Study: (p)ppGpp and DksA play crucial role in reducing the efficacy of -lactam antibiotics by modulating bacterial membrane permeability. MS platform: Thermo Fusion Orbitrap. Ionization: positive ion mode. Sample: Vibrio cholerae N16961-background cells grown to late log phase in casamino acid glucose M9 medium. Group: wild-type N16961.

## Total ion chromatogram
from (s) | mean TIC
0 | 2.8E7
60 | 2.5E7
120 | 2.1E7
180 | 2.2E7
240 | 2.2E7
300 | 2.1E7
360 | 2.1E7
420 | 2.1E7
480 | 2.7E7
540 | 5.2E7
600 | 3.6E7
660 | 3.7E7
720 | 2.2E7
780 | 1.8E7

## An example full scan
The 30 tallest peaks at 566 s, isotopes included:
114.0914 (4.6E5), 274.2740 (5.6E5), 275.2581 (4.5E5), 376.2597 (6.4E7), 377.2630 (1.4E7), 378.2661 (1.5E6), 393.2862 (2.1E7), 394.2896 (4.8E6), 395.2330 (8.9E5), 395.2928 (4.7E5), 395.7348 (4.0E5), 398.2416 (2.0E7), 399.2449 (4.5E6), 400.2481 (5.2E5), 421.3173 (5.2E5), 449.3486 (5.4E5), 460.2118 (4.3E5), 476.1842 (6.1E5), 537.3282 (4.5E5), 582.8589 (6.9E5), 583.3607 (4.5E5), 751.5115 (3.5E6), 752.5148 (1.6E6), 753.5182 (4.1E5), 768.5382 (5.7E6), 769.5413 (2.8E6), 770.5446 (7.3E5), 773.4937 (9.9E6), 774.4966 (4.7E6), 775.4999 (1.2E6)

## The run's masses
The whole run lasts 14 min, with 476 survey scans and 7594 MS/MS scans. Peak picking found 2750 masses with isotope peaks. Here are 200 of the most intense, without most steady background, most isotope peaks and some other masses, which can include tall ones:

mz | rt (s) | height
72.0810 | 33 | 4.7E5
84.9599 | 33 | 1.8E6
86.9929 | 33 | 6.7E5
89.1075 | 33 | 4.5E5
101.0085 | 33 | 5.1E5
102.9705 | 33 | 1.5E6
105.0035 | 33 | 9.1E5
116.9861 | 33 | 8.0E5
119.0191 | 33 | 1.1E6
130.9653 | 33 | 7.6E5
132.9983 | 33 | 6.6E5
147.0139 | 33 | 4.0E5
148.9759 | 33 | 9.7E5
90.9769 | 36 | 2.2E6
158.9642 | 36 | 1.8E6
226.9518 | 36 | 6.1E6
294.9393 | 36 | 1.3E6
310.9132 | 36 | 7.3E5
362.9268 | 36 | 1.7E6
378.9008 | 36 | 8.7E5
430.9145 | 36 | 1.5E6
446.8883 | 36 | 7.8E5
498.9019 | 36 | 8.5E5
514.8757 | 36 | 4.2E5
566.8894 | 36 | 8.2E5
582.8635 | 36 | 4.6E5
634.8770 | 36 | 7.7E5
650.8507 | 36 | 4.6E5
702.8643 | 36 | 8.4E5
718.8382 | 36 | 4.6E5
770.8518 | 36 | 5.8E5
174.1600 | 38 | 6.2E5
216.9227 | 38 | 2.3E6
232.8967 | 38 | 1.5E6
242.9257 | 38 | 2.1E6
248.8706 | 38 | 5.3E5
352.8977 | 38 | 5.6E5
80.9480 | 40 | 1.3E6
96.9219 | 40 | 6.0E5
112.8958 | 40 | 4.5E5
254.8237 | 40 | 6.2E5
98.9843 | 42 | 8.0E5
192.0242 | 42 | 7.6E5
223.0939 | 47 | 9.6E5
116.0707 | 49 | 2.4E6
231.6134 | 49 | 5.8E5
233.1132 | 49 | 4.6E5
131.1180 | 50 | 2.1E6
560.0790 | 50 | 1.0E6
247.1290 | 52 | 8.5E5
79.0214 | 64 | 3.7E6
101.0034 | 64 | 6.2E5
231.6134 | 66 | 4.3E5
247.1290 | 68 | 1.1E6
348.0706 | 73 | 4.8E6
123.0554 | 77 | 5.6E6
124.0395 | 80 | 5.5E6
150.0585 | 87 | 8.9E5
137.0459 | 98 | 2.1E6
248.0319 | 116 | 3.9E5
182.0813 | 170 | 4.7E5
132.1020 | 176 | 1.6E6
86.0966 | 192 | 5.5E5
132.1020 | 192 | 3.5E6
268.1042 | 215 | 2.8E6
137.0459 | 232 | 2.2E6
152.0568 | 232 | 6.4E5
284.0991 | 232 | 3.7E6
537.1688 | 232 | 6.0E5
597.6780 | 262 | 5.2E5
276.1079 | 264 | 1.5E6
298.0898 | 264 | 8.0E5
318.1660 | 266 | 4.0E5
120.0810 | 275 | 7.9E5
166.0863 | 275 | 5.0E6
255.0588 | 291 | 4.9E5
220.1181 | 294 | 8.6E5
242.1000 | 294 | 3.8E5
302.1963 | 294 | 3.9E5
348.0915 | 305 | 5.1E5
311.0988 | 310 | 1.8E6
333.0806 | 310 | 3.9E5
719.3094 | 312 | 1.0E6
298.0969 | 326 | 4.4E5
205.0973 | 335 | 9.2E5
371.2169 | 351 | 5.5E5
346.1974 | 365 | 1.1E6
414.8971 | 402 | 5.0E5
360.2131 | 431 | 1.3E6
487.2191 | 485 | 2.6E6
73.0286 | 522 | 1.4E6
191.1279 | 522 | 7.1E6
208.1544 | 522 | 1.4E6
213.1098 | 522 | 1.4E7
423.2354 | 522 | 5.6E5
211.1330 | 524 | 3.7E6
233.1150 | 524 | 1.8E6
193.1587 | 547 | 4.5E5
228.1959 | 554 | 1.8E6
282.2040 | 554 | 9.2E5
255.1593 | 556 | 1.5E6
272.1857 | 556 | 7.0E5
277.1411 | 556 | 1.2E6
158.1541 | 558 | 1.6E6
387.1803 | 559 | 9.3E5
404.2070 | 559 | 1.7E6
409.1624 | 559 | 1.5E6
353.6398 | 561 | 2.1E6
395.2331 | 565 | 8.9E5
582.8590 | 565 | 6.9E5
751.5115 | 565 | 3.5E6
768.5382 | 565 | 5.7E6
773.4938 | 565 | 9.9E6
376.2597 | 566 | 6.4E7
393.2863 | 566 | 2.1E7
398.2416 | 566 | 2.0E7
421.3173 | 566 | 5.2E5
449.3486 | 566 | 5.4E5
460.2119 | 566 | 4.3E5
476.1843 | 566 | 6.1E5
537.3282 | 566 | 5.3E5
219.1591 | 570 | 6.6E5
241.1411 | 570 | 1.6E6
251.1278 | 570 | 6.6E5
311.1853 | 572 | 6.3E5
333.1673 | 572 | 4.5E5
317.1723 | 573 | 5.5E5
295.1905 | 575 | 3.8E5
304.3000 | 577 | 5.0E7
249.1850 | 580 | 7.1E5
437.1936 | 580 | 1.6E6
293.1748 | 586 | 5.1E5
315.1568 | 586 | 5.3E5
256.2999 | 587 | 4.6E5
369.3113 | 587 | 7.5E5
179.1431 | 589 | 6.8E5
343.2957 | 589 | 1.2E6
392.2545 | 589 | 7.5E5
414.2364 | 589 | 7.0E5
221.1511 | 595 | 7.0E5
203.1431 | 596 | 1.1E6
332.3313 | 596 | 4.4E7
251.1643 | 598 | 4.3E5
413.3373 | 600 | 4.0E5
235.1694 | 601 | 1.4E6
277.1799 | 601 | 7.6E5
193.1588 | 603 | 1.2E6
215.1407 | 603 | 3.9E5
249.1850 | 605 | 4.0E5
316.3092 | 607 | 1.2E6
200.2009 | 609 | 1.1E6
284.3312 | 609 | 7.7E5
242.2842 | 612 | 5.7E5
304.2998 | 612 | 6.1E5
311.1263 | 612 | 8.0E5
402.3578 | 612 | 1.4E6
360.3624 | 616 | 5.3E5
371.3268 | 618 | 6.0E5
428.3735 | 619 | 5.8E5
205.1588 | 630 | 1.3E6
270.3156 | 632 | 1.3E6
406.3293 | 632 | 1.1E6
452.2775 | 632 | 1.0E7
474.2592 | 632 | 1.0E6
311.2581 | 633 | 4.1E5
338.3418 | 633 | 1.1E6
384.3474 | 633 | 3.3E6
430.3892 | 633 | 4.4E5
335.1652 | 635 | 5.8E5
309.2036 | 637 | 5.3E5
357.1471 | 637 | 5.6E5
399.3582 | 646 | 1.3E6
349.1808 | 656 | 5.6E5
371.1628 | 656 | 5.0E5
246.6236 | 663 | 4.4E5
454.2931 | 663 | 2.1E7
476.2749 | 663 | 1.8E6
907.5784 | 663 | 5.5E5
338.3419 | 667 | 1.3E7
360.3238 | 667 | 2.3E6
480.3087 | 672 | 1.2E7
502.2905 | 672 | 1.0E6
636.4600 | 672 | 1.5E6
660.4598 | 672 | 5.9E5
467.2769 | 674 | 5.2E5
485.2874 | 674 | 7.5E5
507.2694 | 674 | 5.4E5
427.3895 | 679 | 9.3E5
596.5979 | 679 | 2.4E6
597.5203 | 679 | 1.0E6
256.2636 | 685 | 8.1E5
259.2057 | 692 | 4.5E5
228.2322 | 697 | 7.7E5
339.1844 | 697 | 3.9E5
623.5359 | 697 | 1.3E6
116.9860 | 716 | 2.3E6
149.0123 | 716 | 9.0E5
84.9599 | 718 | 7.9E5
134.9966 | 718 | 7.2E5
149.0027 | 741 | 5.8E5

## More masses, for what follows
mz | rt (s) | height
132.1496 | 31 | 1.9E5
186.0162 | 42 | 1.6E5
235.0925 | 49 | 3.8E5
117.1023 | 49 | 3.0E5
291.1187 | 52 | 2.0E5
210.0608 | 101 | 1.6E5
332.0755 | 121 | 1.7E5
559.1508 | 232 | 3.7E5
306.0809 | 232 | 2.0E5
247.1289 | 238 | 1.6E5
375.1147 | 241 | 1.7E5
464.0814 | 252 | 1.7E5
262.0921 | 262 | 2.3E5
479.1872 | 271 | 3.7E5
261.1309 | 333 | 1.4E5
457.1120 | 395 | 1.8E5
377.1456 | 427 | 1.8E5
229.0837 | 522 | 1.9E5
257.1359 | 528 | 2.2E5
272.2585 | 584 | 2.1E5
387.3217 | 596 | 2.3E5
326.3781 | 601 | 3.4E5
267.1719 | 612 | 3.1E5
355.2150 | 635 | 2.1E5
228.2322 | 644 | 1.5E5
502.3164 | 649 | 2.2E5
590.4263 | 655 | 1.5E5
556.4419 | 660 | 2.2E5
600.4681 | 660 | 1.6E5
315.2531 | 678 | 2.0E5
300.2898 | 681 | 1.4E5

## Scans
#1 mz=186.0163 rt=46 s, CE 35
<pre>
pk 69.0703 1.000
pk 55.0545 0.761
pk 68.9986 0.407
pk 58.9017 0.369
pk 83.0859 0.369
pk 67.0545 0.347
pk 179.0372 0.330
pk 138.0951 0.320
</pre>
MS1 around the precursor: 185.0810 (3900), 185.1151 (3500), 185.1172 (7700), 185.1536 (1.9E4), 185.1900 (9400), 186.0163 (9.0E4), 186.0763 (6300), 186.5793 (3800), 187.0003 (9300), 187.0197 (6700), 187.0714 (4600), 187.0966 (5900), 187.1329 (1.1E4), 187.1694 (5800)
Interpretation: [M+K]+ of C5H9NO4, probably glutamic acid, NC(CCC(=O)O)C(=O)O. Likely class: Carboxylic acids and derivatives. This ion alone may not settle the call.
Assigned peaks:
  67.0545 C5H7+
  55.0545 C4H7+

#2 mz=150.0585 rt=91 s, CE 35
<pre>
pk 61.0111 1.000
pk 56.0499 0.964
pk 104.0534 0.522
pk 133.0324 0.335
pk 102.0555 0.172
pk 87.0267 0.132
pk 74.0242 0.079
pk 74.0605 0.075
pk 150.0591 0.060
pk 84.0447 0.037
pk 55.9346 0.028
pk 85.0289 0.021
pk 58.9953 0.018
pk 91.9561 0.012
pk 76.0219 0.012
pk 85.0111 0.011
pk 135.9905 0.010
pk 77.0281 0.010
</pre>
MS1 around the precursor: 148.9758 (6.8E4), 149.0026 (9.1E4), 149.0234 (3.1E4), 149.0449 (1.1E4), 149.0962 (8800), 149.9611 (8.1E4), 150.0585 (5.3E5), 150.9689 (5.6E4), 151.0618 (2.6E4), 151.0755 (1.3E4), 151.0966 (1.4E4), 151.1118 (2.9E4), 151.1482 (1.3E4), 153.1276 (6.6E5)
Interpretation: Putatively Methionine (C5H11NO2S, [M+H]+): CSCCC(N)C(=O)O. Class: Organic acids and derivatives > Carboxylic acids and derivatives.
Assigned peaks:
  150.0591 precursor
  133.0324 C5H9O2S+
  104.0534 C4H10NS+
  102.0555 C4H8NO2+
  87.0267 C4H7S+
  85.0289 C4H5O2+
  84.0447 C4H6NO+
  74.0605 C3H8NO+
  74.0242 C2H4NO2+
  61.0111 C2H5S+
  58.9953 C2H3S+
  56.0499 C3H6N+

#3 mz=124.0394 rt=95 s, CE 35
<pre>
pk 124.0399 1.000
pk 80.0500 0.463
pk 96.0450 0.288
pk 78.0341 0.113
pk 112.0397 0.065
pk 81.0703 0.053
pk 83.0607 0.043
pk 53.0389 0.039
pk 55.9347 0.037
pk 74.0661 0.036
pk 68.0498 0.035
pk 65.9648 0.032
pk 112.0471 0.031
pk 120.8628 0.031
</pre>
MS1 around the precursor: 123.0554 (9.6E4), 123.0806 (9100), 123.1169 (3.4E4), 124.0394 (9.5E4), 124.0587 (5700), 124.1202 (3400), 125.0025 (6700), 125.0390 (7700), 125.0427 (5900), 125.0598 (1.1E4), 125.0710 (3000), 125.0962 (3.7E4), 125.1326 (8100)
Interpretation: [M+H]+, C6H5NO2, O=C(O)c1cccnc1, nicotinic acid [level 2] The isomer Isonicotinic acid (O=C(O)c1ccncc1) fits about as well.
Assigned peaks:
  124.0399 precursor
  96.0450 C5H6NO+
  80.0500 C5H6N+
  78.0341 C5H4N+
  68.0498 C4H6N+
  53.0389 C4H5+

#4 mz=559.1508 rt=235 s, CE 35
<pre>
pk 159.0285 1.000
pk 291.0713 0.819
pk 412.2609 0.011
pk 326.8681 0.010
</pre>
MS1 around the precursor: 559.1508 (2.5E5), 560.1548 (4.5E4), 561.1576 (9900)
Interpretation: [2M+Na]+ of C10H12N4O5, probably Inosine, O=c1nc[nH]c2c1ncn2C1OC(CO)C(O)C1O. This ion alone may not settle the call.
Assigned peaks:
  159.0285 C5H4N4NaO+

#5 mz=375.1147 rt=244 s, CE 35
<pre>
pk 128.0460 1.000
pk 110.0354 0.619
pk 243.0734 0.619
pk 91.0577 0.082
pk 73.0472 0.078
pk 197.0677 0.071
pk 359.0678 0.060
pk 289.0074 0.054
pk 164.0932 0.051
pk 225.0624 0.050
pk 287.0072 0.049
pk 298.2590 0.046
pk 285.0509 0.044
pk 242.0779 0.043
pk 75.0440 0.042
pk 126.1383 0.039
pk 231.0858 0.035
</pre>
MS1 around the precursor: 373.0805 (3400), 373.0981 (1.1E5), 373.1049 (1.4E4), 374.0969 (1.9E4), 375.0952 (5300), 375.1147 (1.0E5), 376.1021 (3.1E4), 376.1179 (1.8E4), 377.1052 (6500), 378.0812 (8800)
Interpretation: [M+H]+ of C13H18N4O9, probably Nc1c(C(=O)NC(CC(=O)O)C(=O)O)ncn1C1OC(CO)C(O)C1O. Likely class: Purine nucleosides.
Possible structures for C13H18N4O9 [M+H]+ (probability):
  Nc1c(C(=O)NC(CC(=O)O)C(=O)O)ncn1C1OC(CO)C(O)C1O, p=72%
  not listed, p=28%
Assigned peaks:
  289.0074 C7H5N4O9+
  243.0734 C8H11N4O5+ (piece *n1cnc(C(=O)NC(CC(=O)O)C(=O)O)c1N)
  242.0779 C9H12N3O5+ (piece *C(=O)c1ncn(C2OC(CO)C(O)C2O)c1N)
  197.0677 C7H9N4O3+
  164.0932 C6H14NO4+
  128.0460 C4H6N3O2+
  110.0354 C4H4N3O+
  75.0440 C3H7O2+

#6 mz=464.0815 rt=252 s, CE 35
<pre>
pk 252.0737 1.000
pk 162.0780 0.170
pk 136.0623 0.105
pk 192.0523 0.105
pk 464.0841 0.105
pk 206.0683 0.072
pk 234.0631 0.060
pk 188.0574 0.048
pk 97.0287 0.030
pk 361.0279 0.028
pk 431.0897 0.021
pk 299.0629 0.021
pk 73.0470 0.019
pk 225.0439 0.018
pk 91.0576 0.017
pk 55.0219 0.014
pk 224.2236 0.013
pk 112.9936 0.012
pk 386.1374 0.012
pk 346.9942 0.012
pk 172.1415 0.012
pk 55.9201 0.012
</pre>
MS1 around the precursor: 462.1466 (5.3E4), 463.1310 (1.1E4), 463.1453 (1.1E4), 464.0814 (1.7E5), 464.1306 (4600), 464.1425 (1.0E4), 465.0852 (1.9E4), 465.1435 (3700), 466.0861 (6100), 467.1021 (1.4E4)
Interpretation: Level 2: 2-[[9-[(2S,3S,4R,5R)-3,4-dihydroxy-5-(phosphonooxymethyl)oxolan-2-yl]purin-6-yl]amino]butanedioic acid | C14H18N5O11P | [M+H]+ | O=C(O)CC(Nc1ncnc2c1ncn2C1OC(COP(=O)(O)O)C(O)C1O)C(=O)O.
Assigned peaks:
  464.0841 precursor
  252.0737 C9H10N5O4+ (piece *n1cnc2c(NC(CC(=O)O)C(=O)O)ncnc21)
  234.0631 C9H8N5O3+
  206.0683 C8H8N5O2+
  192.0523 C7H6N5O2+
  188.0574 C8H6N5O+
  162.0780 C7H8N5+
  136.0623 C5H6N5+ protonated adenine
  97.0287 C5H5O2+

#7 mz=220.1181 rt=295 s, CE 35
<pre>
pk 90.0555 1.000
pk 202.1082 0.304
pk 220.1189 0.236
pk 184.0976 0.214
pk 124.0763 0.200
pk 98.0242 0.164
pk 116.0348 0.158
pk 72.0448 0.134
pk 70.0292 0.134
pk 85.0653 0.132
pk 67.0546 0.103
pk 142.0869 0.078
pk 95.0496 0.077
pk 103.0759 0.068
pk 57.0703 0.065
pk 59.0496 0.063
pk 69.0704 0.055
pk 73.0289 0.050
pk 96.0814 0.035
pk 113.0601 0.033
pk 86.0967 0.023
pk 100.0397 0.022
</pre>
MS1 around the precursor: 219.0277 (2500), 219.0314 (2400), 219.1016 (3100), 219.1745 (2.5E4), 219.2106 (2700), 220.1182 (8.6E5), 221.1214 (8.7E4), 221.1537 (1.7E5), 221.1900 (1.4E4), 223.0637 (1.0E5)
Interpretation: Level 2: pantothenic acid | C9H17NO5 | [M+H]+ | CC(C)(CO)C(O)C(=O)NCCC(=O)O.
Assigned peaks:
  220.1189 precursor
  202.1082 C9H16NO4+
  184.0976 C9H14NO3+
  142.0869 C7H12NO2+
  124.0763 C7H10NO+
  116.0348 C4H6NO3+ (piece *C(=O)NCCC(=O)O)
  113.0601 C6H9O2+
  103.0759 C5H11O2+ (piece *C(O)C(C)(C)CO)
  100.0397 C4H6NO2+
  98.0242 C4H4NO2+
  96.0814 C6H10N+
  95.0496 C6H7O+
  90.0555 C3H8NO2+
  86.0967 C5H12N+
  85.0653 C5H9O+
  73.0289 C3H5O2+
  72.0448 C3H6NO+
  70.0292 C3H4NO+
  69.0704 C5H9+
  67.0546 C5H7+
  59.0496 C3H7O+
  57.0703 C4H9+

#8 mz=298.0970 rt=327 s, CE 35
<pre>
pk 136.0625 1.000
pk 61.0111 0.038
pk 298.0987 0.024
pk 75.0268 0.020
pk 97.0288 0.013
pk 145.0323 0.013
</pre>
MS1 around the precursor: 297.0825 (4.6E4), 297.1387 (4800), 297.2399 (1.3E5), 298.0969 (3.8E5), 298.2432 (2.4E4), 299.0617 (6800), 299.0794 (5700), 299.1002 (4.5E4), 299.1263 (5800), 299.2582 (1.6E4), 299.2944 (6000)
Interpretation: Level 2: 5'-methylthioadenosine | C11H15N5O3S | [M+H]+ | CSCC1OC(n2cnc3c(N)ncnc32)C(O)C1O.
Assigned peaks:
  298.0987 precursor
  145.0323 C6H9O2S+
  136.0625 C5H6N5+ protonated adenine
  97.0288 C5H5O2+
  75.0268 C3H7S+
  61.0111 C2H5S+

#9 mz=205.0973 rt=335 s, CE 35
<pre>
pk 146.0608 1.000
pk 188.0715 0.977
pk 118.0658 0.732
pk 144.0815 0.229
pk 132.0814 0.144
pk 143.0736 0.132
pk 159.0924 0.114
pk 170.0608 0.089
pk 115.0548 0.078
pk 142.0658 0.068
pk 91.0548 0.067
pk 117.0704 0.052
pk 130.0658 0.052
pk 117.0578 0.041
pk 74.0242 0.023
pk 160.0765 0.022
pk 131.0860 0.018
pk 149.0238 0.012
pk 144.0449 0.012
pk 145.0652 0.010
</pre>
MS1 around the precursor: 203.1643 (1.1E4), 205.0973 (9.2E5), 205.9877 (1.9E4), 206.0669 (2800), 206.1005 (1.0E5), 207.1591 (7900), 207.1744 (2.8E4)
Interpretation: Putatively Tryptophan (C11H12N2O2, [M+H]+): c12ccccc1c(CC(N)C(=O)O)c[nH]2.
Assigned peaks:
  188.0715 C11H10NO2+
  170.0608 C11H8NO+
  160.0765 C10H10NO+
  159.0924 C10H11N2+ tryptophan immonium
  146.0608 C9H8NO+
  144.0815 C10H10N+
  143.0736 C10H9N+•
  142.0658 C10H8N+
  132.0814 C9H10N+ (piece *Cc1c[nH]c2ccccc12)
  130.0658 C9H8N+ indolylmethyl (quinolinium)
  118.0658 C8H8N+ (piece *c1c[nH]c2ccccc12)
  117.0704 C9H9+
  115.0548 C9H7+
  91.0548 C7H7+
  74.0242 C2H4NO2+

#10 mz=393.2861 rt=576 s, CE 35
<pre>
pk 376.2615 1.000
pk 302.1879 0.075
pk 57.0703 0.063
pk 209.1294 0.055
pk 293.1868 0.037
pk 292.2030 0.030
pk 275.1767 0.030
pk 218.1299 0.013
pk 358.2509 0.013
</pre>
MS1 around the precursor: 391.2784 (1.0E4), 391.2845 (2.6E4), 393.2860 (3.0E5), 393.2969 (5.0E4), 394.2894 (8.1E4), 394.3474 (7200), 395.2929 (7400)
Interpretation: Tentatively CC(C)(C)C(=O)Nc1cc(NC(=O)C(C)(C)C)cc(NC(=O)C(C)(C)C)c1 (C21H33N3O3, [M+NH4]+). Likely class: Benzene and substituted derivatives.
Possible structures for C21H33N3O3 [M+NH4]+ (probability):
  CC(C)(C)C(=O)Nc1cc(NC(=O)C(C)(C)C)cc(NC(=O)C(C)(C)C)c1, p=61%
  not listed, p=39%
Assigned peaks:
  376.2615 C21H34N3O3+
  209.1294 C11H17N2O2+
  57.0703 C4H9+

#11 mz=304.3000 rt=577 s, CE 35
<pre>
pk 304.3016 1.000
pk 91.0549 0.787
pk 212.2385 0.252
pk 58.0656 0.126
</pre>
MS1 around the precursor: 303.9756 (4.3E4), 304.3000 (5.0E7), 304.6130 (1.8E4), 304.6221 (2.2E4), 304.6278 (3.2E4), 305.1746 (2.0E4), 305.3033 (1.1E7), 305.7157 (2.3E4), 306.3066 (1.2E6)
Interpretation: [M]+ of C21H38N: Benzododecinium, CCCCCCCCCCCC[N+](C)(C)Cc1ccccc1, or an isomer much like it.
Assigned peaks:
  304.3016 precursor
  212.2385 C14H30N+
  91.0549 C7H7+
  58.0656 C3H8N+

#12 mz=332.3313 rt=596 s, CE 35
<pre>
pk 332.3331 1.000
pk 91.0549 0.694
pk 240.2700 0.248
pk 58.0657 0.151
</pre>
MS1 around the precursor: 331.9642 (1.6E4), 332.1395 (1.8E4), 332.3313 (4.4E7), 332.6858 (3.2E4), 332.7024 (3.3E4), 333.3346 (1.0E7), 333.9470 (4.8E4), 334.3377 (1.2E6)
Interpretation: [M]+ of C23H42N: Benzyl-dimethyl-tetradecylammonium, CCCCCCCCCCCCCC[N+](C)(C)Cc1ccccc1, or an isomer much like it. Likely class: Benzene and substituted derivatives.
Assigned peaks:
  332.3331 precursor
  240.2700 C16H34N+
  91.0549 C7H7+
  58.0657 C3H8N+

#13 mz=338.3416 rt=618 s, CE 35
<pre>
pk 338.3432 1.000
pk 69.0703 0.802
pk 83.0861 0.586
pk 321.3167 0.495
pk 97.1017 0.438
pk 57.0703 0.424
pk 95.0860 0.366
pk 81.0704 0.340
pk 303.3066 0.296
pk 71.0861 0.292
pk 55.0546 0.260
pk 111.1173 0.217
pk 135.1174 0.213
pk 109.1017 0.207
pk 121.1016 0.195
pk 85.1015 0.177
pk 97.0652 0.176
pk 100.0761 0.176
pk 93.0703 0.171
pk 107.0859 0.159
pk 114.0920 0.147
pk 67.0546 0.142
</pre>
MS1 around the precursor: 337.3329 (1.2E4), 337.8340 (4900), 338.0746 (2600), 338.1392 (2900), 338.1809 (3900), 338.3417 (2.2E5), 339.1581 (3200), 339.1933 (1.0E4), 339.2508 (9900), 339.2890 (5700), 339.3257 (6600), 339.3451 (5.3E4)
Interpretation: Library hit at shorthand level: FA 22:1 amide | C22H43NO | [M+H]+.
Assigned peaks:
  338.3432 precursor
  321.3167 C22H41O+
  303.3066 C22H39+
  135.1174 C10H15+
  121.1016 C9H13+
  114.0920 C6H12NO+
  111.1173 C8H15+
  109.1017 C8H13+
  107.0859 C8H11+
  100.0761 C5H10NO+
  97.1017 C7H13+
  97.0652 C6H9O+
  95.0860 C7H11+
  93.0703 C7H9+
  85.1015 C6H13+
  83.0861 C6H11+
  81.0704 C6H9+
  71.0861 C5H11+
  69.0703 C5H9+
  67.0546 C5H7+
  57.0703 C4H9+
  55.0546 C4H7+

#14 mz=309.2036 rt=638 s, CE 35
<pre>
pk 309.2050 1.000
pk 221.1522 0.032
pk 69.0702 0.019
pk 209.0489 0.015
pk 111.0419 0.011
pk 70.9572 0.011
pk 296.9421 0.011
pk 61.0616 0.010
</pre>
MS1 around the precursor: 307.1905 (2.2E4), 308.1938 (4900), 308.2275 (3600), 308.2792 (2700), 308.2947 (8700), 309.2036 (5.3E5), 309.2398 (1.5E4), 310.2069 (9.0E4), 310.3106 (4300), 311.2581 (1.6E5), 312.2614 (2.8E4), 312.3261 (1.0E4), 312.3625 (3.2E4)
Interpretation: Tentatively 2,2,4-Trimethyl-1,3-pentadienol diisobutyrate, CC(C)C(=O)OCC(C)(C)C(OC(=O)C(C)C)C(C)C (C16H30O4, [M+Na]+). Likely class: Carboxylic acids and derivatives.
Possible structures for C16H30O4 [M+Na]+ (probability):
  2,2,4-Trimethyl-1,3-pentadienol diisobutyrate, CC(C)C(=O)OCC(C)(C)C(OC(=O)C(C)C)C(C)C, p=56%
  2,4,4-trimethylpentane-1,3-diyl bis(2-methylpropanoate), CC(C)C(=O)OCC(C)C(OC(=O)C(C)C)C(C)(C)C, p=8%
  [2,2,4-trimethyl-3-(2-methylpropanoyloxy)pentyl] butanoate, CCCC(=O)OCC(C)(C)C(OC(=O)C(C)C)C(C)C, p=4%
  not listed, p=32%
Assigned peaks:
  309.2050 precursor
  221.1522 C12H22NaO2+
  111.0419 C4H8NaO2+
  69.0702 C5H9+

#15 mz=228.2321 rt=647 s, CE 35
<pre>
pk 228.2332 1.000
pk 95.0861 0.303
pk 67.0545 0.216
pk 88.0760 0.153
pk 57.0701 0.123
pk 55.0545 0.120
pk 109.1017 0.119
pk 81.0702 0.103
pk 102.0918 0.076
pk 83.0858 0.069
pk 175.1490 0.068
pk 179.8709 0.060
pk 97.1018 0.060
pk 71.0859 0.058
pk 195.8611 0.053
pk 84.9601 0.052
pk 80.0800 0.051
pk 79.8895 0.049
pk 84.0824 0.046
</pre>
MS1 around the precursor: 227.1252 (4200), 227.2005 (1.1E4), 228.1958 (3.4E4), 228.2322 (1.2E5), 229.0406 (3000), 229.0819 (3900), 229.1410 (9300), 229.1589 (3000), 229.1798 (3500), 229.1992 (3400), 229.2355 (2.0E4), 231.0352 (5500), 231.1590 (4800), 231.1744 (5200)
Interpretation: [M+H]+ of C14H29NO; a weak lead is Tetradecanamide, CCCCCCCCCCCCCC(N)=O or something close to it.
Assigned peaks:
  228.2332 precursor
  109.1017 C8H13+
  102.0918 C5H12NO+
  97.1018 C7H13+
  95.0861 C7H11+
  88.0760 C4H10NO+
  83.0858 C6H11+
  81.0702 C6H9+
  71.0859 C5H11+
  67.0545 C5H7+
  57.0701 C4H9+
  55.0545 C4H7+

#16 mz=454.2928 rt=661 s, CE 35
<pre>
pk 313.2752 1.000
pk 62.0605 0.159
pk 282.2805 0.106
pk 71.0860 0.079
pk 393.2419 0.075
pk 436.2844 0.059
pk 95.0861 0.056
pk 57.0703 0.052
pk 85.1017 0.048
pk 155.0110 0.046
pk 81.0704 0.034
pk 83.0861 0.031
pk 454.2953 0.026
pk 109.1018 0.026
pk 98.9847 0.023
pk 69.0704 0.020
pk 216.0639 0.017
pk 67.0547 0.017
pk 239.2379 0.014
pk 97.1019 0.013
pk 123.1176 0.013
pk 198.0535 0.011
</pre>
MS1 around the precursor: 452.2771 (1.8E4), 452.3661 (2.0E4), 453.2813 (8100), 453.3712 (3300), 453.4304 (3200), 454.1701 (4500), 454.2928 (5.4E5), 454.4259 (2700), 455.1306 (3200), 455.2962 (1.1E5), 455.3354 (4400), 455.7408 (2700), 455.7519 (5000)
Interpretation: LPE 16:0, C21H44NO7P, [M+H]+; lysophosphatidylethanolamine by its class-specific fragments.
Assigned peaks:
  454.2953 precursor
  436.2844 C21H43NO6P+
  393.2419 C19H38O6P+
  313.2752 C19H37O3+
  282.2805 C18H36NO+
  155.0110 C3H8O5P+
  95.0861 C7H11+
  85.1017 C6H13+
  71.0860 C5H11+
  62.0605 C2H8NO+
  57.0703 C4H9+

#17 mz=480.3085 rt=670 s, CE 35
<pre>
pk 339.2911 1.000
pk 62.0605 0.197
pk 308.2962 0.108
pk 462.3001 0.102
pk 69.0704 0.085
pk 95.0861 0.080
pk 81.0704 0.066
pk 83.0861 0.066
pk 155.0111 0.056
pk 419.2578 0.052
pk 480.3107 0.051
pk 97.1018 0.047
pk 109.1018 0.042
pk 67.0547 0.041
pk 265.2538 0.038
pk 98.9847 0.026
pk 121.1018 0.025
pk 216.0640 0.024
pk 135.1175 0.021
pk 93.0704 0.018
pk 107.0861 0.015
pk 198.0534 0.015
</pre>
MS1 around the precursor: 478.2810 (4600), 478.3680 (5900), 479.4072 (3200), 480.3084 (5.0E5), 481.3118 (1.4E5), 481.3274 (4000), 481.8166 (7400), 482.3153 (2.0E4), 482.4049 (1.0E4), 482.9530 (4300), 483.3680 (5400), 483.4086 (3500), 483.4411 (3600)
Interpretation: Lipid: LPE 18:1 (C23H46NO7P, [M+H]+). Double-bond position and branching are not determined.
Assigned peaks:
  480.3107 precursor
  462.3001 C23H45NO6P+
  419.2578 C21H40O6P+
  339.2911 C21H39O3+
  308.2962 C20H38NO+
  155.0111 C3H8O5P+
  109.1018 C8H13+
  97.1018 C7H13+
  95.0861 C7H11+
  83.0861 C6H11+
  81.0704 C6H9+
  69.0704 C5H9+
  67.0547 C5H7+
  62.0605 C2H8NO+

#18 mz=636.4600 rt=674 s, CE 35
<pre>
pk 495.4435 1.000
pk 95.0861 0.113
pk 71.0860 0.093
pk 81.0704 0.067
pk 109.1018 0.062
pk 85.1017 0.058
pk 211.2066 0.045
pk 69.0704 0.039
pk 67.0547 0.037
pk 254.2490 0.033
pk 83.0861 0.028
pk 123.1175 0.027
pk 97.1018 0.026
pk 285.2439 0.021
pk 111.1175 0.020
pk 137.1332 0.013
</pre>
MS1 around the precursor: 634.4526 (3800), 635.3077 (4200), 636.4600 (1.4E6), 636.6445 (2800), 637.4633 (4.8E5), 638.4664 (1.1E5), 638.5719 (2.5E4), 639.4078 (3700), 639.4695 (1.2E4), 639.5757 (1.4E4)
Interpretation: PE 28:0, C33H66NO8P, [M+H]+; phosphatidylethanolamine by its class-specific fragments.
Assigned peaks:
  495.4435 C31H59O4+
  211.2066 C14H27O+
  109.1018 C8H13+
  95.0861 C7H11+
  85.1017 C6H13+
  81.0704 C6H9+
  71.0860 C5H11+

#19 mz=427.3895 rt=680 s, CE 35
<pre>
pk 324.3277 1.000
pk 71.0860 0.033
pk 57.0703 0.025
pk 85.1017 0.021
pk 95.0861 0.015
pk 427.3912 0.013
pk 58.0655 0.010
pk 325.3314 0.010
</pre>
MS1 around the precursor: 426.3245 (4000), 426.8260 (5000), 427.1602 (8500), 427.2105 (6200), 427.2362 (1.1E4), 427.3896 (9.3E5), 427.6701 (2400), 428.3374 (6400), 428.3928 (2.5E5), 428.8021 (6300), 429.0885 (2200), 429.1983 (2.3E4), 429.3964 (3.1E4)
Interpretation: [M+H]+ of C25H50N2O3; a weak lead is carboxymethyl-dimethyl-[3-(octadecanoylamino)propyl]azanium, CCCCCCCCCCCCCCCCCC(=O)NCCC[N+](C)(C)CC(=O)[O-] or something close to it. Likely class: Carboxylic acids and derivatives.
Assigned peaks:
  427.3912 precursor
  324.3277 C21H42NO+

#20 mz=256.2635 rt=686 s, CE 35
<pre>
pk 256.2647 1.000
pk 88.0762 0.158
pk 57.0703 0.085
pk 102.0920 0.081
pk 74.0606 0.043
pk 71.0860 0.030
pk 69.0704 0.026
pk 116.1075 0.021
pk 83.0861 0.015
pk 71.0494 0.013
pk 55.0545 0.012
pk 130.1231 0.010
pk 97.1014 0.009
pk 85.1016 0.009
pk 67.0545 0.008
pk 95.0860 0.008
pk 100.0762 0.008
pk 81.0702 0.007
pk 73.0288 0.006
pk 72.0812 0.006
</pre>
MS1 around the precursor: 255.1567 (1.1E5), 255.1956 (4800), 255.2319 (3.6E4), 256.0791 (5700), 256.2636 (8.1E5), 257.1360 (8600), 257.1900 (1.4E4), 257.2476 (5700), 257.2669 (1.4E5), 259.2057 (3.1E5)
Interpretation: Palmitamide, C16H33NO, [M+H]+, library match (level 2). SMILES CCCCCCCCCCCCCCCC(N)=O Shorthand FA 16:0 amide. Chain isomers are possible.
Assigned peaks:
  256.2647 precursor
  130.1231 C7H16NO+
  116.1075 C6H14NO+
  102.0920 C5H12NO+
  100.0762 C5H10NO+
  97.1014 C7H13+
  95.0860 C7H11+
  88.0762 C4H10NO+
  85.1016 C6H13+
  83.0861 C6H11+
  81.0702 C6H9+
  74.0606 C3H8NO+
  71.0860 C5H11+
  71.0494 C4H7O+
  69.0704 C5H9+
  67.0545 C5H7+
  57.0703 C4H9+
  55.0545 C4H7+

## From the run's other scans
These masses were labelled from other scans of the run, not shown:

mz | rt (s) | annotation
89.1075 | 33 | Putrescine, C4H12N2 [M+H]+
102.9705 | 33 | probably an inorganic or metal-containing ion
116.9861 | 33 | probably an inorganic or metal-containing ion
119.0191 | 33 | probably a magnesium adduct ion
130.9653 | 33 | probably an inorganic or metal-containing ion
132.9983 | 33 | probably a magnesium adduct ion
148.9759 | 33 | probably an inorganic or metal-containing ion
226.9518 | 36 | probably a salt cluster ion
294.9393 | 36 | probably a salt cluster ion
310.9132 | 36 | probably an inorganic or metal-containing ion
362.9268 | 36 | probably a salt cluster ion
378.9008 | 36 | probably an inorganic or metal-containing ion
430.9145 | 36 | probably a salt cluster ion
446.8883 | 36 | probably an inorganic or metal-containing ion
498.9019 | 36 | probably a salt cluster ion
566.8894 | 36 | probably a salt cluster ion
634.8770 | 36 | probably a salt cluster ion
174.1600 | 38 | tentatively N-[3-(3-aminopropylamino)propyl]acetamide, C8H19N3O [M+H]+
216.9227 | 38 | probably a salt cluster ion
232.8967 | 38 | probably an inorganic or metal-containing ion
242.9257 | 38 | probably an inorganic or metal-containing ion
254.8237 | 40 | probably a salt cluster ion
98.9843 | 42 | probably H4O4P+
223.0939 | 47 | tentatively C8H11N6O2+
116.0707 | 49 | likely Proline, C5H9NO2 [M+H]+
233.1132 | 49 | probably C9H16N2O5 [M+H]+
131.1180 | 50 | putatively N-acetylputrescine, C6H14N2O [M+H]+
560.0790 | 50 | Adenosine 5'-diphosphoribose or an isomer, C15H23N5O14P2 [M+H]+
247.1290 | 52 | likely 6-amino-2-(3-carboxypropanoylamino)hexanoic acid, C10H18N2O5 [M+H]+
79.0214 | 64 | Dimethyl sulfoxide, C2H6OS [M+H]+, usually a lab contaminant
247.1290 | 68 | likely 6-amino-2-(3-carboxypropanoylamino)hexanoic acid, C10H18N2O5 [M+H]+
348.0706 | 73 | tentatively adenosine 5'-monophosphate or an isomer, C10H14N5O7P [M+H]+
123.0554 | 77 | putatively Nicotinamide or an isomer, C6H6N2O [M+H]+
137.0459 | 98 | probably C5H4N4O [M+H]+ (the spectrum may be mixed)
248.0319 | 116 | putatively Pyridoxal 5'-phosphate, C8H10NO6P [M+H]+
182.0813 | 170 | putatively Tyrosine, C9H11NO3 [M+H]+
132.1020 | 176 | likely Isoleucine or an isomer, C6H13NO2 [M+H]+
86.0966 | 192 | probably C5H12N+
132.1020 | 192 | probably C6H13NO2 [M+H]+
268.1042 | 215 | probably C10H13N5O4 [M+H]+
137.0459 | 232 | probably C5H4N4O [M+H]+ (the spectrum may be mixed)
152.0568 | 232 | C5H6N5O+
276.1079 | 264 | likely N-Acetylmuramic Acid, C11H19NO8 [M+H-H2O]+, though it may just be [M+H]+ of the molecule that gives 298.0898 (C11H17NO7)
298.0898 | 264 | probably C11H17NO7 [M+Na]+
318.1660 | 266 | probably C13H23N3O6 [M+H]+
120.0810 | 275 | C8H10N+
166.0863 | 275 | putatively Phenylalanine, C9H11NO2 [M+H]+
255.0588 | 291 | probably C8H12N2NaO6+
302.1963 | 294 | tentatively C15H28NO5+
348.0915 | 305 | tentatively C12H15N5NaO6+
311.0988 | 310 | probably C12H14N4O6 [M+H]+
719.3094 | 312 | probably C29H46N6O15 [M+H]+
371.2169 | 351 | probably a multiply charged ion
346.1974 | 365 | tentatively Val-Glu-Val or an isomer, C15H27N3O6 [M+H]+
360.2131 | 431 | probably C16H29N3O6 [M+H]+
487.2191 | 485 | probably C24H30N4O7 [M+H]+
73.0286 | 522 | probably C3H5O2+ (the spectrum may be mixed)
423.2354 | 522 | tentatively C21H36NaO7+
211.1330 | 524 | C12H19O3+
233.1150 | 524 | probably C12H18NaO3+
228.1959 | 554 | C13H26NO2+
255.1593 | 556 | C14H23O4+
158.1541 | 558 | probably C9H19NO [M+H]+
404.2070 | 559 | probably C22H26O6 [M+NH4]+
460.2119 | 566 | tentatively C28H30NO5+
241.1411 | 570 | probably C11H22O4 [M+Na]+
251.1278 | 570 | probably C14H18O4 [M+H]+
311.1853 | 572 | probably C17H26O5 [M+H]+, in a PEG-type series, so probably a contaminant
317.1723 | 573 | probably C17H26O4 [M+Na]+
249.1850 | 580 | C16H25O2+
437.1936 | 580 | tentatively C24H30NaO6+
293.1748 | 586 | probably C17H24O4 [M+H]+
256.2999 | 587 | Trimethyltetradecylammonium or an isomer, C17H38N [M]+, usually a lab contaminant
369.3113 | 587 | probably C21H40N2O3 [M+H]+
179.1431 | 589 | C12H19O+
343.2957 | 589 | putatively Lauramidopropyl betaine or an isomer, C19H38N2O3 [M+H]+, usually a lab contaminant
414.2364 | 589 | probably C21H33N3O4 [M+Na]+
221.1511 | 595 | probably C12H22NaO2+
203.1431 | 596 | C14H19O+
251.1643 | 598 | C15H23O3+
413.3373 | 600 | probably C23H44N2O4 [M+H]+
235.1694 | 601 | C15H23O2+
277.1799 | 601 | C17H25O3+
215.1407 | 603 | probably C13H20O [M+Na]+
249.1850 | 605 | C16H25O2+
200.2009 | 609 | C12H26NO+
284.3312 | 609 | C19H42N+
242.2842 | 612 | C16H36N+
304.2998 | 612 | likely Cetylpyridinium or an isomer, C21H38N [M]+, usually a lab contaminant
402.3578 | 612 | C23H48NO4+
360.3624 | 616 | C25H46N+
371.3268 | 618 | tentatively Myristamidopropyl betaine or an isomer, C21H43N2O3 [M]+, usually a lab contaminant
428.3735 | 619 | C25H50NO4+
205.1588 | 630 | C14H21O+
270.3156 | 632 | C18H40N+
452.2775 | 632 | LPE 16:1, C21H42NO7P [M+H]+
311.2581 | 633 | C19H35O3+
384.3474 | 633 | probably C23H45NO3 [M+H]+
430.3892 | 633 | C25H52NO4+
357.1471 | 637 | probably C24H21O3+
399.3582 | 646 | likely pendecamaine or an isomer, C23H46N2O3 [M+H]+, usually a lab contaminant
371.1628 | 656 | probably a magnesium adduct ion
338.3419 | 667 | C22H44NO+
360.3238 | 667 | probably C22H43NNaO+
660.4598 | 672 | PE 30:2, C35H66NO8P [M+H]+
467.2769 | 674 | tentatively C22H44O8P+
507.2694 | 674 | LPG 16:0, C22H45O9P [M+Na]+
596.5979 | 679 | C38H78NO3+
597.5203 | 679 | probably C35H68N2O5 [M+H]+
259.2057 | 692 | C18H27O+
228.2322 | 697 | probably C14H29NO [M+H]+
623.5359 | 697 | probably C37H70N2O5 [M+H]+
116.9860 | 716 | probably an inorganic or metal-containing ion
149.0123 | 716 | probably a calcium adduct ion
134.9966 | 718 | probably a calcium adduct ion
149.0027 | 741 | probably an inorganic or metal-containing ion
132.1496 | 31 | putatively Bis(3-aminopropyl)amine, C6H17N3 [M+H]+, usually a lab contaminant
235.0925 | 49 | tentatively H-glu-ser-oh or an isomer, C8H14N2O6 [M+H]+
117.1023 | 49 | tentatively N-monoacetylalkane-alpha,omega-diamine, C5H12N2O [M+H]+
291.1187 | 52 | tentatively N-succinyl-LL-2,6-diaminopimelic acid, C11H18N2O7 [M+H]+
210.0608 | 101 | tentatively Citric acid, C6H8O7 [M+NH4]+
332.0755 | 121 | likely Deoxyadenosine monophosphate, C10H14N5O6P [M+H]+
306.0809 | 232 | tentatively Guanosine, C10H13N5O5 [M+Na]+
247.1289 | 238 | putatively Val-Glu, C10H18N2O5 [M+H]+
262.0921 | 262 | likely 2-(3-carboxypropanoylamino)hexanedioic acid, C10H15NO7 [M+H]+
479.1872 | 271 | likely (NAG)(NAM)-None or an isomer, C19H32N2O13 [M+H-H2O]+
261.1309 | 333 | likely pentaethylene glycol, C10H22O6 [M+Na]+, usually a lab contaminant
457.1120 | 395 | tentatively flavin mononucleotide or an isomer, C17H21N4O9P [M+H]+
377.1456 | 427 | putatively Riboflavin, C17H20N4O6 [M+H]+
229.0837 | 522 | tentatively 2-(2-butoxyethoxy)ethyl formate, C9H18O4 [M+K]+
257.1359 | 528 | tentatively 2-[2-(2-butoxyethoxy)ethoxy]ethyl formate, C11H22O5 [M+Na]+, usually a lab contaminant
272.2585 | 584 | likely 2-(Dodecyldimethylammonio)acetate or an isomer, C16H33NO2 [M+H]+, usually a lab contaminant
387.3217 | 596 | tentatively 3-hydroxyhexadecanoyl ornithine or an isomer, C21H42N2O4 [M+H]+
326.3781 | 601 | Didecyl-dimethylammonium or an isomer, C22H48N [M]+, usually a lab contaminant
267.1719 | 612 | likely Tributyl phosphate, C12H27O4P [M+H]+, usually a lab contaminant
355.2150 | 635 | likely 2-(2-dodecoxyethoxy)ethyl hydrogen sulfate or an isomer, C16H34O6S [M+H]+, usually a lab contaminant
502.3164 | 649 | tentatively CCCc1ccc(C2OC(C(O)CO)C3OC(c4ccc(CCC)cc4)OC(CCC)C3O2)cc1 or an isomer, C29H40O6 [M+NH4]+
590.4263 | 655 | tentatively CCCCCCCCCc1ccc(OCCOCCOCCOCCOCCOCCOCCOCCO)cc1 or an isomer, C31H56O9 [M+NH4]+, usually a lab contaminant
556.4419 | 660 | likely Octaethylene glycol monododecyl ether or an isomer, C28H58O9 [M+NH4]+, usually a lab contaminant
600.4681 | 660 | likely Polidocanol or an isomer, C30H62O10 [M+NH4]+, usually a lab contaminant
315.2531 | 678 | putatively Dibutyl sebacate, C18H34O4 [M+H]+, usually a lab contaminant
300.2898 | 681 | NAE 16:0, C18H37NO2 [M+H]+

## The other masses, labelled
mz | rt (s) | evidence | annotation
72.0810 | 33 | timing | probably [M+H-NH3]+ of the molecule that gives 89.1075 (Putrescine)
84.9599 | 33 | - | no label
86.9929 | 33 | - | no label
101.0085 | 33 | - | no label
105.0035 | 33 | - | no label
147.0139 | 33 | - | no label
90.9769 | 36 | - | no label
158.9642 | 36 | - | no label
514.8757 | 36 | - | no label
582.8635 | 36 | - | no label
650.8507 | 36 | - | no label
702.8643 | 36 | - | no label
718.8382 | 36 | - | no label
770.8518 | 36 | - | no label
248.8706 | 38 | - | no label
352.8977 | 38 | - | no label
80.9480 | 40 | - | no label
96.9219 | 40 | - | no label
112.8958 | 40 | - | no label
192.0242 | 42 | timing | probably [M+2Na-H]+ of the molecule that gives 186.0162 (likely glutamic acid)
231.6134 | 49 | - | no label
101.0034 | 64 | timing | probably [M+Na]+ of the molecule that gives 79.0214 (Dimethyl sulfoxide), usually a lab contaminant
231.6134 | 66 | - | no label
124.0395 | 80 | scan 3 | putatively nicotinic acid or an isomer, C6H5NO2 [M+H]+
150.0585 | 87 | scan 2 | putatively Methionine, C5H11NO2S [M+H]+
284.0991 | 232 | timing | probably [M+H]+ of the molecule that gives 306.0809 (tentatively Guanosine)
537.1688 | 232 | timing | probably [2M+H]+ of the molecule that gives 559.1508 (likely Inosine)
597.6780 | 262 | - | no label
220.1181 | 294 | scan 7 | putatively pantothenic acid, C9H17NO5 [M+H]+
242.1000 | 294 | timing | probably [M+Na]+ of the molecule that gives 220.1181 (putatively pantothenic acid)
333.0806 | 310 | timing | probably [M+Na]+ of the molecule that gives 311.0988 (C12H14N4O6)
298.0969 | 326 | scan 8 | putatively 5'-methylthioadenosine, C11H15N5O3S [M+H]+
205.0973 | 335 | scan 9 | putatively Tryptophan, C11H12N2O2 [M+H]+
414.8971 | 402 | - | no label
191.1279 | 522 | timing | probably [M+H]+ of the molecule that gives 229.0837 (tentatively 2-(2-butoxyethoxy)ethyl formate)
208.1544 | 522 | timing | probably [M+NH4]+ of the molecule that gives 229.0837 (tentatively 2-(2-butoxyethoxy)ethyl formate)
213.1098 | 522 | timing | probably [M+Na]+ of the molecule that gives 229.0837 (tentatively 2-(2-butoxyethoxy)ethyl formate)
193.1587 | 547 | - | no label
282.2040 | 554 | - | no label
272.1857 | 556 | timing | probably [M+NH4]+ of the molecule that gives 255.1593 (C14H22O4)
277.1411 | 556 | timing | probably [M+Na]+ of the molecule that gives 255.1593 (C14H22O4)
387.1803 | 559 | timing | probably [M+H]+ of the molecule that gives 404.2070 (C22H26O6)
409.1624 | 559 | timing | probably [M+Na]+ of the molecule that gives 404.2070 (C22H26O6)
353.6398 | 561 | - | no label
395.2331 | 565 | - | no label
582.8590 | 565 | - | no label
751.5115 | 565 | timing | probably [2M+H]+ of the molecule that gives 393.2863 (C21H33N3O3), usually a lab contaminant
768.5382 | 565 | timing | probably [2M+NH4]+ of the molecule that gives 393.2863 (C21H33N3O3), usually a lab contaminant
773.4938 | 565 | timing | probably [2M+Na]+ of the molecule that gives 393.2863 (C21H33N3O3), usually a lab contaminant
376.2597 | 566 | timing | probably [M+H]+ of the molecule that gives 393.2863 (C21H33N3O3), usually a lab contaminant
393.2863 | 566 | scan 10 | tentatively CC(C)(C)C(=O)Nc1cc(NC(=O)C(C)(C)C)cc(NC(=O)C(C)(C)C)c1, C21H33N3O3 [M+NH4]+, usually a lab contaminant
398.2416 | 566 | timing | probably [M+Na]+ of the molecule that gives 393.2863 (C21H33N3O3), usually a lab contaminant
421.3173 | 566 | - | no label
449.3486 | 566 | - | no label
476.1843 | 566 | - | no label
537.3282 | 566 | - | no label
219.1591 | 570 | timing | probably [M+H]+ of the molecule that gives 241.1411 (C11H22O4)
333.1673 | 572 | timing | probably [M+Na]+ of the molecule that gives 311.1853 (C17H26O5), in a PEG-type series, so probably a contaminant
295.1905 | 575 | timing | probably [M+H]+ of the molecule that gives 317.1723 (C17H26O4)
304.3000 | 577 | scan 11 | Benzododecinium or an isomer, C21H38N [M]+, usually a lab contaminant
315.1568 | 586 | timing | probably [M+Na]+ of the molecule that gives 293.1748 (C17H24O4)
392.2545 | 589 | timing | probably [M+H]+ of the molecule that gives 414.2364 (C21H33N3O4)
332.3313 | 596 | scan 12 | Benzyl-dimethyl-tetradecylammonium or an isomer, C23H42N [M]+, usually a lab contaminant
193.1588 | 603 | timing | probably [M+H]+ of the molecule that gives 215.1407 (C13H20O)
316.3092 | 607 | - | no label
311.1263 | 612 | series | probably a PEG-type polymer or detergent, one of a series with steps of C2H4O
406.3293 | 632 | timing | probably [M+Na]+ of the molecule that gives 384.3474 (C23H45NO3)
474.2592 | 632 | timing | probably [M+Na]+ of the molecule that gives 452.2775 (LPE 16:1)
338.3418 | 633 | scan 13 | putatively FA 22:1 amide, C22H43NO [M+H]+, usually a lab contaminant
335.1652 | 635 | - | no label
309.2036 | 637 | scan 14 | tentatively 2,2,4-Trimethyl-1,3-pentadienol diisobutyrate, C16H30O4 [M+Na]+, usually a lab contaminant
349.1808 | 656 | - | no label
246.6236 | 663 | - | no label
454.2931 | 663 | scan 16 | LPE 16:0, C21H44NO7P [M+H]+
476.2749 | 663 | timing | probably [M+Na]+ of the molecule that gives 454.2931 (LPE 16:0)
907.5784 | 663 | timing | probably [2M+H]+ of the molecule that gives 454.2931 (LPE 16:0)
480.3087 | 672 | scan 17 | LPE 18:1, C23H46NO7P [M+H]+
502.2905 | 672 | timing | probably [M+Na]+ of the molecule that gives 480.3087 (LPE 18:1)
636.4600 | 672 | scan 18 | PE 28:0, C33H66NO8P [M+H]+
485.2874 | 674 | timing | probably [M+H]+ of the molecule that gives 507.2694 (LPG 16:0)
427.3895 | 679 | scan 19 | tentatively carboxymethyl-dimethyl-[3-(octadecanoylamino)propyl]azanium or an isomer, C25H50N2O3 [M+H]+, usually a lab contaminant
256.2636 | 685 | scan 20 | putatively Palmitamide or an isomer, C16H33NO [M+H]+, usually a lab contaminant
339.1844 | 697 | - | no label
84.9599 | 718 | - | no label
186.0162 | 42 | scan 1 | likely glutamic acid, C5H9NO4 [M+K]+
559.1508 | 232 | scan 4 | likely Inosine, C10H12N4O5 [2M+Na]+
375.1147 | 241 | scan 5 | likely Nc1c(C(=O)NC(CC(=O)O)C(=O)O)ncn1C1OC(CO)C(O)C1O, C13H18N4O9 [M+H]+
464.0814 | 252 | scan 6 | putatively 2-[[9-[(2S,3S,4R,5R)-3,4-dihydroxy-5-(phosphonooxymethyl)oxolan-2-yl]purin-6-yl]amino]butanedioic acid, C14H18N5O11P [M+H]+
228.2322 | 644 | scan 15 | tentatively Tetradecanamide or an isomer, C14H29NO [M+H]+, usually a lab contaminant

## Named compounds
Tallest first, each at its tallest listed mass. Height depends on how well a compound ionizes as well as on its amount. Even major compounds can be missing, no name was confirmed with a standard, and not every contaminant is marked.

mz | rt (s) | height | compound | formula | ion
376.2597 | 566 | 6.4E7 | tentatively CC(C)(C)C(=O)Nc1cc(NC(=O)C(C)(C)C)cc(NC(=O)C(C)(C)C)c1, usually a lab contaminant | C21H33N3O3 | probably [M+H]+
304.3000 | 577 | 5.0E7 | Benzododecinium or an isomer, usually a lab contaminant | C21H38N | [M]+
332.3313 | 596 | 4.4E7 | Benzyl-dimethyl-tetradecylammonium or an isomer, usually a lab contaminant | C23H42N | [M]+
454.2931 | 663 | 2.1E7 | LPE 16:0 | C21H44NO7P | [M+H]+
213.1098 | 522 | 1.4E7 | tentatively 2-(2-butoxyethoxy)ethyl formate | C9H18O4 | probably [M+Na]+
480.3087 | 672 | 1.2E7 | LPE 18:1 | C23H46NO7P | [M+H]+
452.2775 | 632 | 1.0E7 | LPE 16:1 | C21H42NO7P | [M+H]+
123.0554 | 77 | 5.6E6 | putatively Nicotinamide or an isomer | C6H6N2O | [M+H]+
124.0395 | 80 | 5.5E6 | putatively nicotinic acid or an isomer | C6H5NO2 | [M+H]+
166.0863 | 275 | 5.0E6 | putatively Phenylalanine | C9H11NO2 | [M+H]+
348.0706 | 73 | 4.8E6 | tentatively adenosine 5'-monophosphate or an isomer | C10H14N5O7P | [M+H]+
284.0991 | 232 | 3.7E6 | tentatively Guanosine | C10H13N5O5 | probably [M+H]+
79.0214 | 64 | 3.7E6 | Dimethyl sulfoxide, usually a lab contaminant | C2H6OS | [M+H]+
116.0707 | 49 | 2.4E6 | likely Proline | C5H9NO2 | [M+H]+
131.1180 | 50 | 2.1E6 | putatively N-acetylputrescine | C6H14N2O | [M+H]+
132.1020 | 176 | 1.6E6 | likely Isoleucine or an isomer | C6H13NO2 | [M+H]+
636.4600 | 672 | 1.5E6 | PE 28:0 | C33H66NO8P | [M+H]+
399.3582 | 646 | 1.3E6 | likely pendecamaine or an isomer, usually a lab contaminant | C23H46N2O3 | [M+H]+
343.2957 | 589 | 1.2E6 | putatively Lauramidopropyl betaine or an isomer, usually a lab contaminant | C19H38N2O3 | [M+H]+
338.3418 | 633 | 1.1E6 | putatively FA 22:1 amide, usually a lab contaminant | C22H43NO | [M+H]+
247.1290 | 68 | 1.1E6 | likely 6-amino-2-(3-carboxypropanoylamino)hexanoic acid | C10H18N2O5 | [M+H]+
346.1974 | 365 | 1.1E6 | tentatively Val-Glu-Val or an isomer | C15H27N3O6 | [M+H]+
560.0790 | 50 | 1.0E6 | Adenosine 5'-diphosphoribose or an isomer | C15H23N5O14P2 | [M+H]+
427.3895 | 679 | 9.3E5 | tentatively carboxymethyl-dimethyl-[3-(octadecanoylamino)propyl]azanium or an isomer, usually a lab contaminant | C25H50N2O3 | [M+H]+
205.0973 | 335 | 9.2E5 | putatively Tryptophan | C11H12N2O2 | [M+H]+
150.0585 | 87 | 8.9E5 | putatively Methionine | C5H11NO2S | [M+H]+
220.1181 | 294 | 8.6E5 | putatively pantothenic acid | C9H17NO5 | [M+H]+
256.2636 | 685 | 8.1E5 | putatively Palmitamide or an isomer, usually a lab contaminant | C16H33NO | [M+H]+
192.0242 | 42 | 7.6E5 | likely glutamic acid | C5H9NO4 | probably [M+2Na-H]+
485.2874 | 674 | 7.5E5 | LPG 16:0 | C22H45O9P | probably [M+H]+
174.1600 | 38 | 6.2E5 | tentatively N-[3-(3-aminopropylamino)propyl]acetamide | C8H19N3O | [M+H]+
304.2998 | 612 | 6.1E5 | likely Cetylpyridinium or an isomer, usually a lab contaminant | C21H38N | [M]+
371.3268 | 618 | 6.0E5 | tentatively Myristamidopropyl betaine or an isomer, usually a lab contaminant | C21H43N2O3 | [M]+
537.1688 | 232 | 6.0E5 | likely Inosine | C10H12N4O5 | probably [2M+H]+
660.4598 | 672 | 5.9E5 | PE 30:2 | C35H66NO8P | [M+H]+
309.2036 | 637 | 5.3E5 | tentatively 2,2,4-Trimethyl-1,3-pentadienol diisobutyrate, usually a lab contaminant | C16H30O4 | [M+Na]+
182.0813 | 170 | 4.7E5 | putatively Tyrosine | C9H11NO3 | [M+H]+
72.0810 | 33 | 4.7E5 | Putrescine | C4H12N2 | probably [M+H-NH3]+
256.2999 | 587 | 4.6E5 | Trimethyltetradecylammonium or an isomer, usually a lab contaminant | C17H38N | [M]+
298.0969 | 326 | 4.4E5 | putatively 5'-methylthioadenosine | C11H15N5O3S | [M+H]+
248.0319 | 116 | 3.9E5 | putatively Pyridoxal 5'-phosphate | C8H10NO6P | [M+H]+
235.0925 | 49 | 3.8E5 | tentatively H-glu-ser-oh or an isomer | C8H14N2O6 | [M+H]+
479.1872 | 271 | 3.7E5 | likely (NAG)(NAM)-None or an isomer | C19H32N2O13 | [M+H-H2O]+
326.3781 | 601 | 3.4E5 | Didecyl-dimethylammonium or an isomer, usually a lab contaminant | C22H48N | [M]+
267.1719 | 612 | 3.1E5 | likely Tributyl phosphate, usually a lab contaminant | C12H27O4P | [M+H]+
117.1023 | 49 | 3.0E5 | tentatively N-monoacetylalkane-alpha,omega-diamine | C5H12N2O | [M+H]+
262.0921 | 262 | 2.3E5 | likely 2-(3-carboxypropanoylamino)hexanedioic acid | C10H15NO7 | [M+H]+
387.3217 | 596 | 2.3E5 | tentatively 3-hydroxyhexadecanoyl ornithine or an isomer | C21H42N2O4 | [M+H]+
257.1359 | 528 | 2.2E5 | tentatively 2-[2-(2-butoxyethoxy)ethoxy]ethyl formate, usually a lab contaminant | C11H22O5 | [M+Na]+
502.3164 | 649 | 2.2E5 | tentatively CCCc1ccc(C2OC(C(O)CO)C3OC(c4ccc(CCC)cc4)OC(CCC)C3O2)cc1 or an isomer | C29H40O6 | [M+NH4]+
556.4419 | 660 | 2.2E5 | likely Octaethylene glycol monododecyl ether or an isomer, usually a lab contaminant | C28H58O9 | [M+NH4]+
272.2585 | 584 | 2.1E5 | likely 2-(Dodecyldimethylammonio)acetate or an isomer, usually a lab contaminant | C16H33NO2 | [M+H]+
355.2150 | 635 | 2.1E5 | likely 2-(2-dodecoxyethoxy)ethyl hydrogen sulfate or an isomer, usually a lab contaminant | C16H34O6S | [M+H]+
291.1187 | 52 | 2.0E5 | tentatively N-succinyl-LL-2,6-diaminopimelic acid | C11H18N2O7 | [M+H]+
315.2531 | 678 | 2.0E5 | putatively Dibutyl sebacate, usually a lab contaminant | C18H34O4 | [M+H]+
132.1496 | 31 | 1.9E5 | putatively Bis(3-aminopropyl)amine, usually a lab contaminant | C6H17N3 | [M+H]+
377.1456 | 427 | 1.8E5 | putatively Riboflavin | C17H20N4O6 | [M+H]+
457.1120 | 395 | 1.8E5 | tentatively flavin mononucleotide or an isomer | C17H21N4O9P | [M+H]+
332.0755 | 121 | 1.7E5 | likely Deoxyadenosine monophosphate | C10H14N5O6P | [M+H]+
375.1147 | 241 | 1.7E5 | likely Nc1c(C(=O)NC(CC(=O)O)C(=O)O)ncn1C1OC(CO)C(O)C1O | C13H18N4O9 | [M+H]+
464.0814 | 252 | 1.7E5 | putatively 2-[[9-[(2S,3S,4R,5R)-3,4-dihydroxy-5-(phosphonooxymethyl)oxolan-2-yl]purin-6-yl]amino]butanedioic acid | C14H18N5O11P | [M+H]+
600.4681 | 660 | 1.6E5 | likely Polidocanol or an isomer, usually a lab contaminant | C30H62O10 | [M+NH4]+
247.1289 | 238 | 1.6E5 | putatively Val-Glu | C10H18N2O5 | [M+H]+
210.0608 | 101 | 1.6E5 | tentatively Citric acid | C6H8O7 | [M+NH4]+
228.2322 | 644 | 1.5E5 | tentatively Tetradecanamide or an isomer, usually a lab contaminant | C14H29NO | [M+H]+
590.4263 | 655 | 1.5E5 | tentatively CCCCCCCCCc1ccc(OCCOCCOCCOCCOCCOCCOCCOCCO)cc1 or an isomer, usually a lab contaminant | C31H56O9 | [M+NH4]+
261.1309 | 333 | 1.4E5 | likely pentaethylene glycol, usually a lab contaminant | C10H22O6 | [M+Na]+
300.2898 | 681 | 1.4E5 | NAE 16:0 | C18H37NO2 | [M+H]+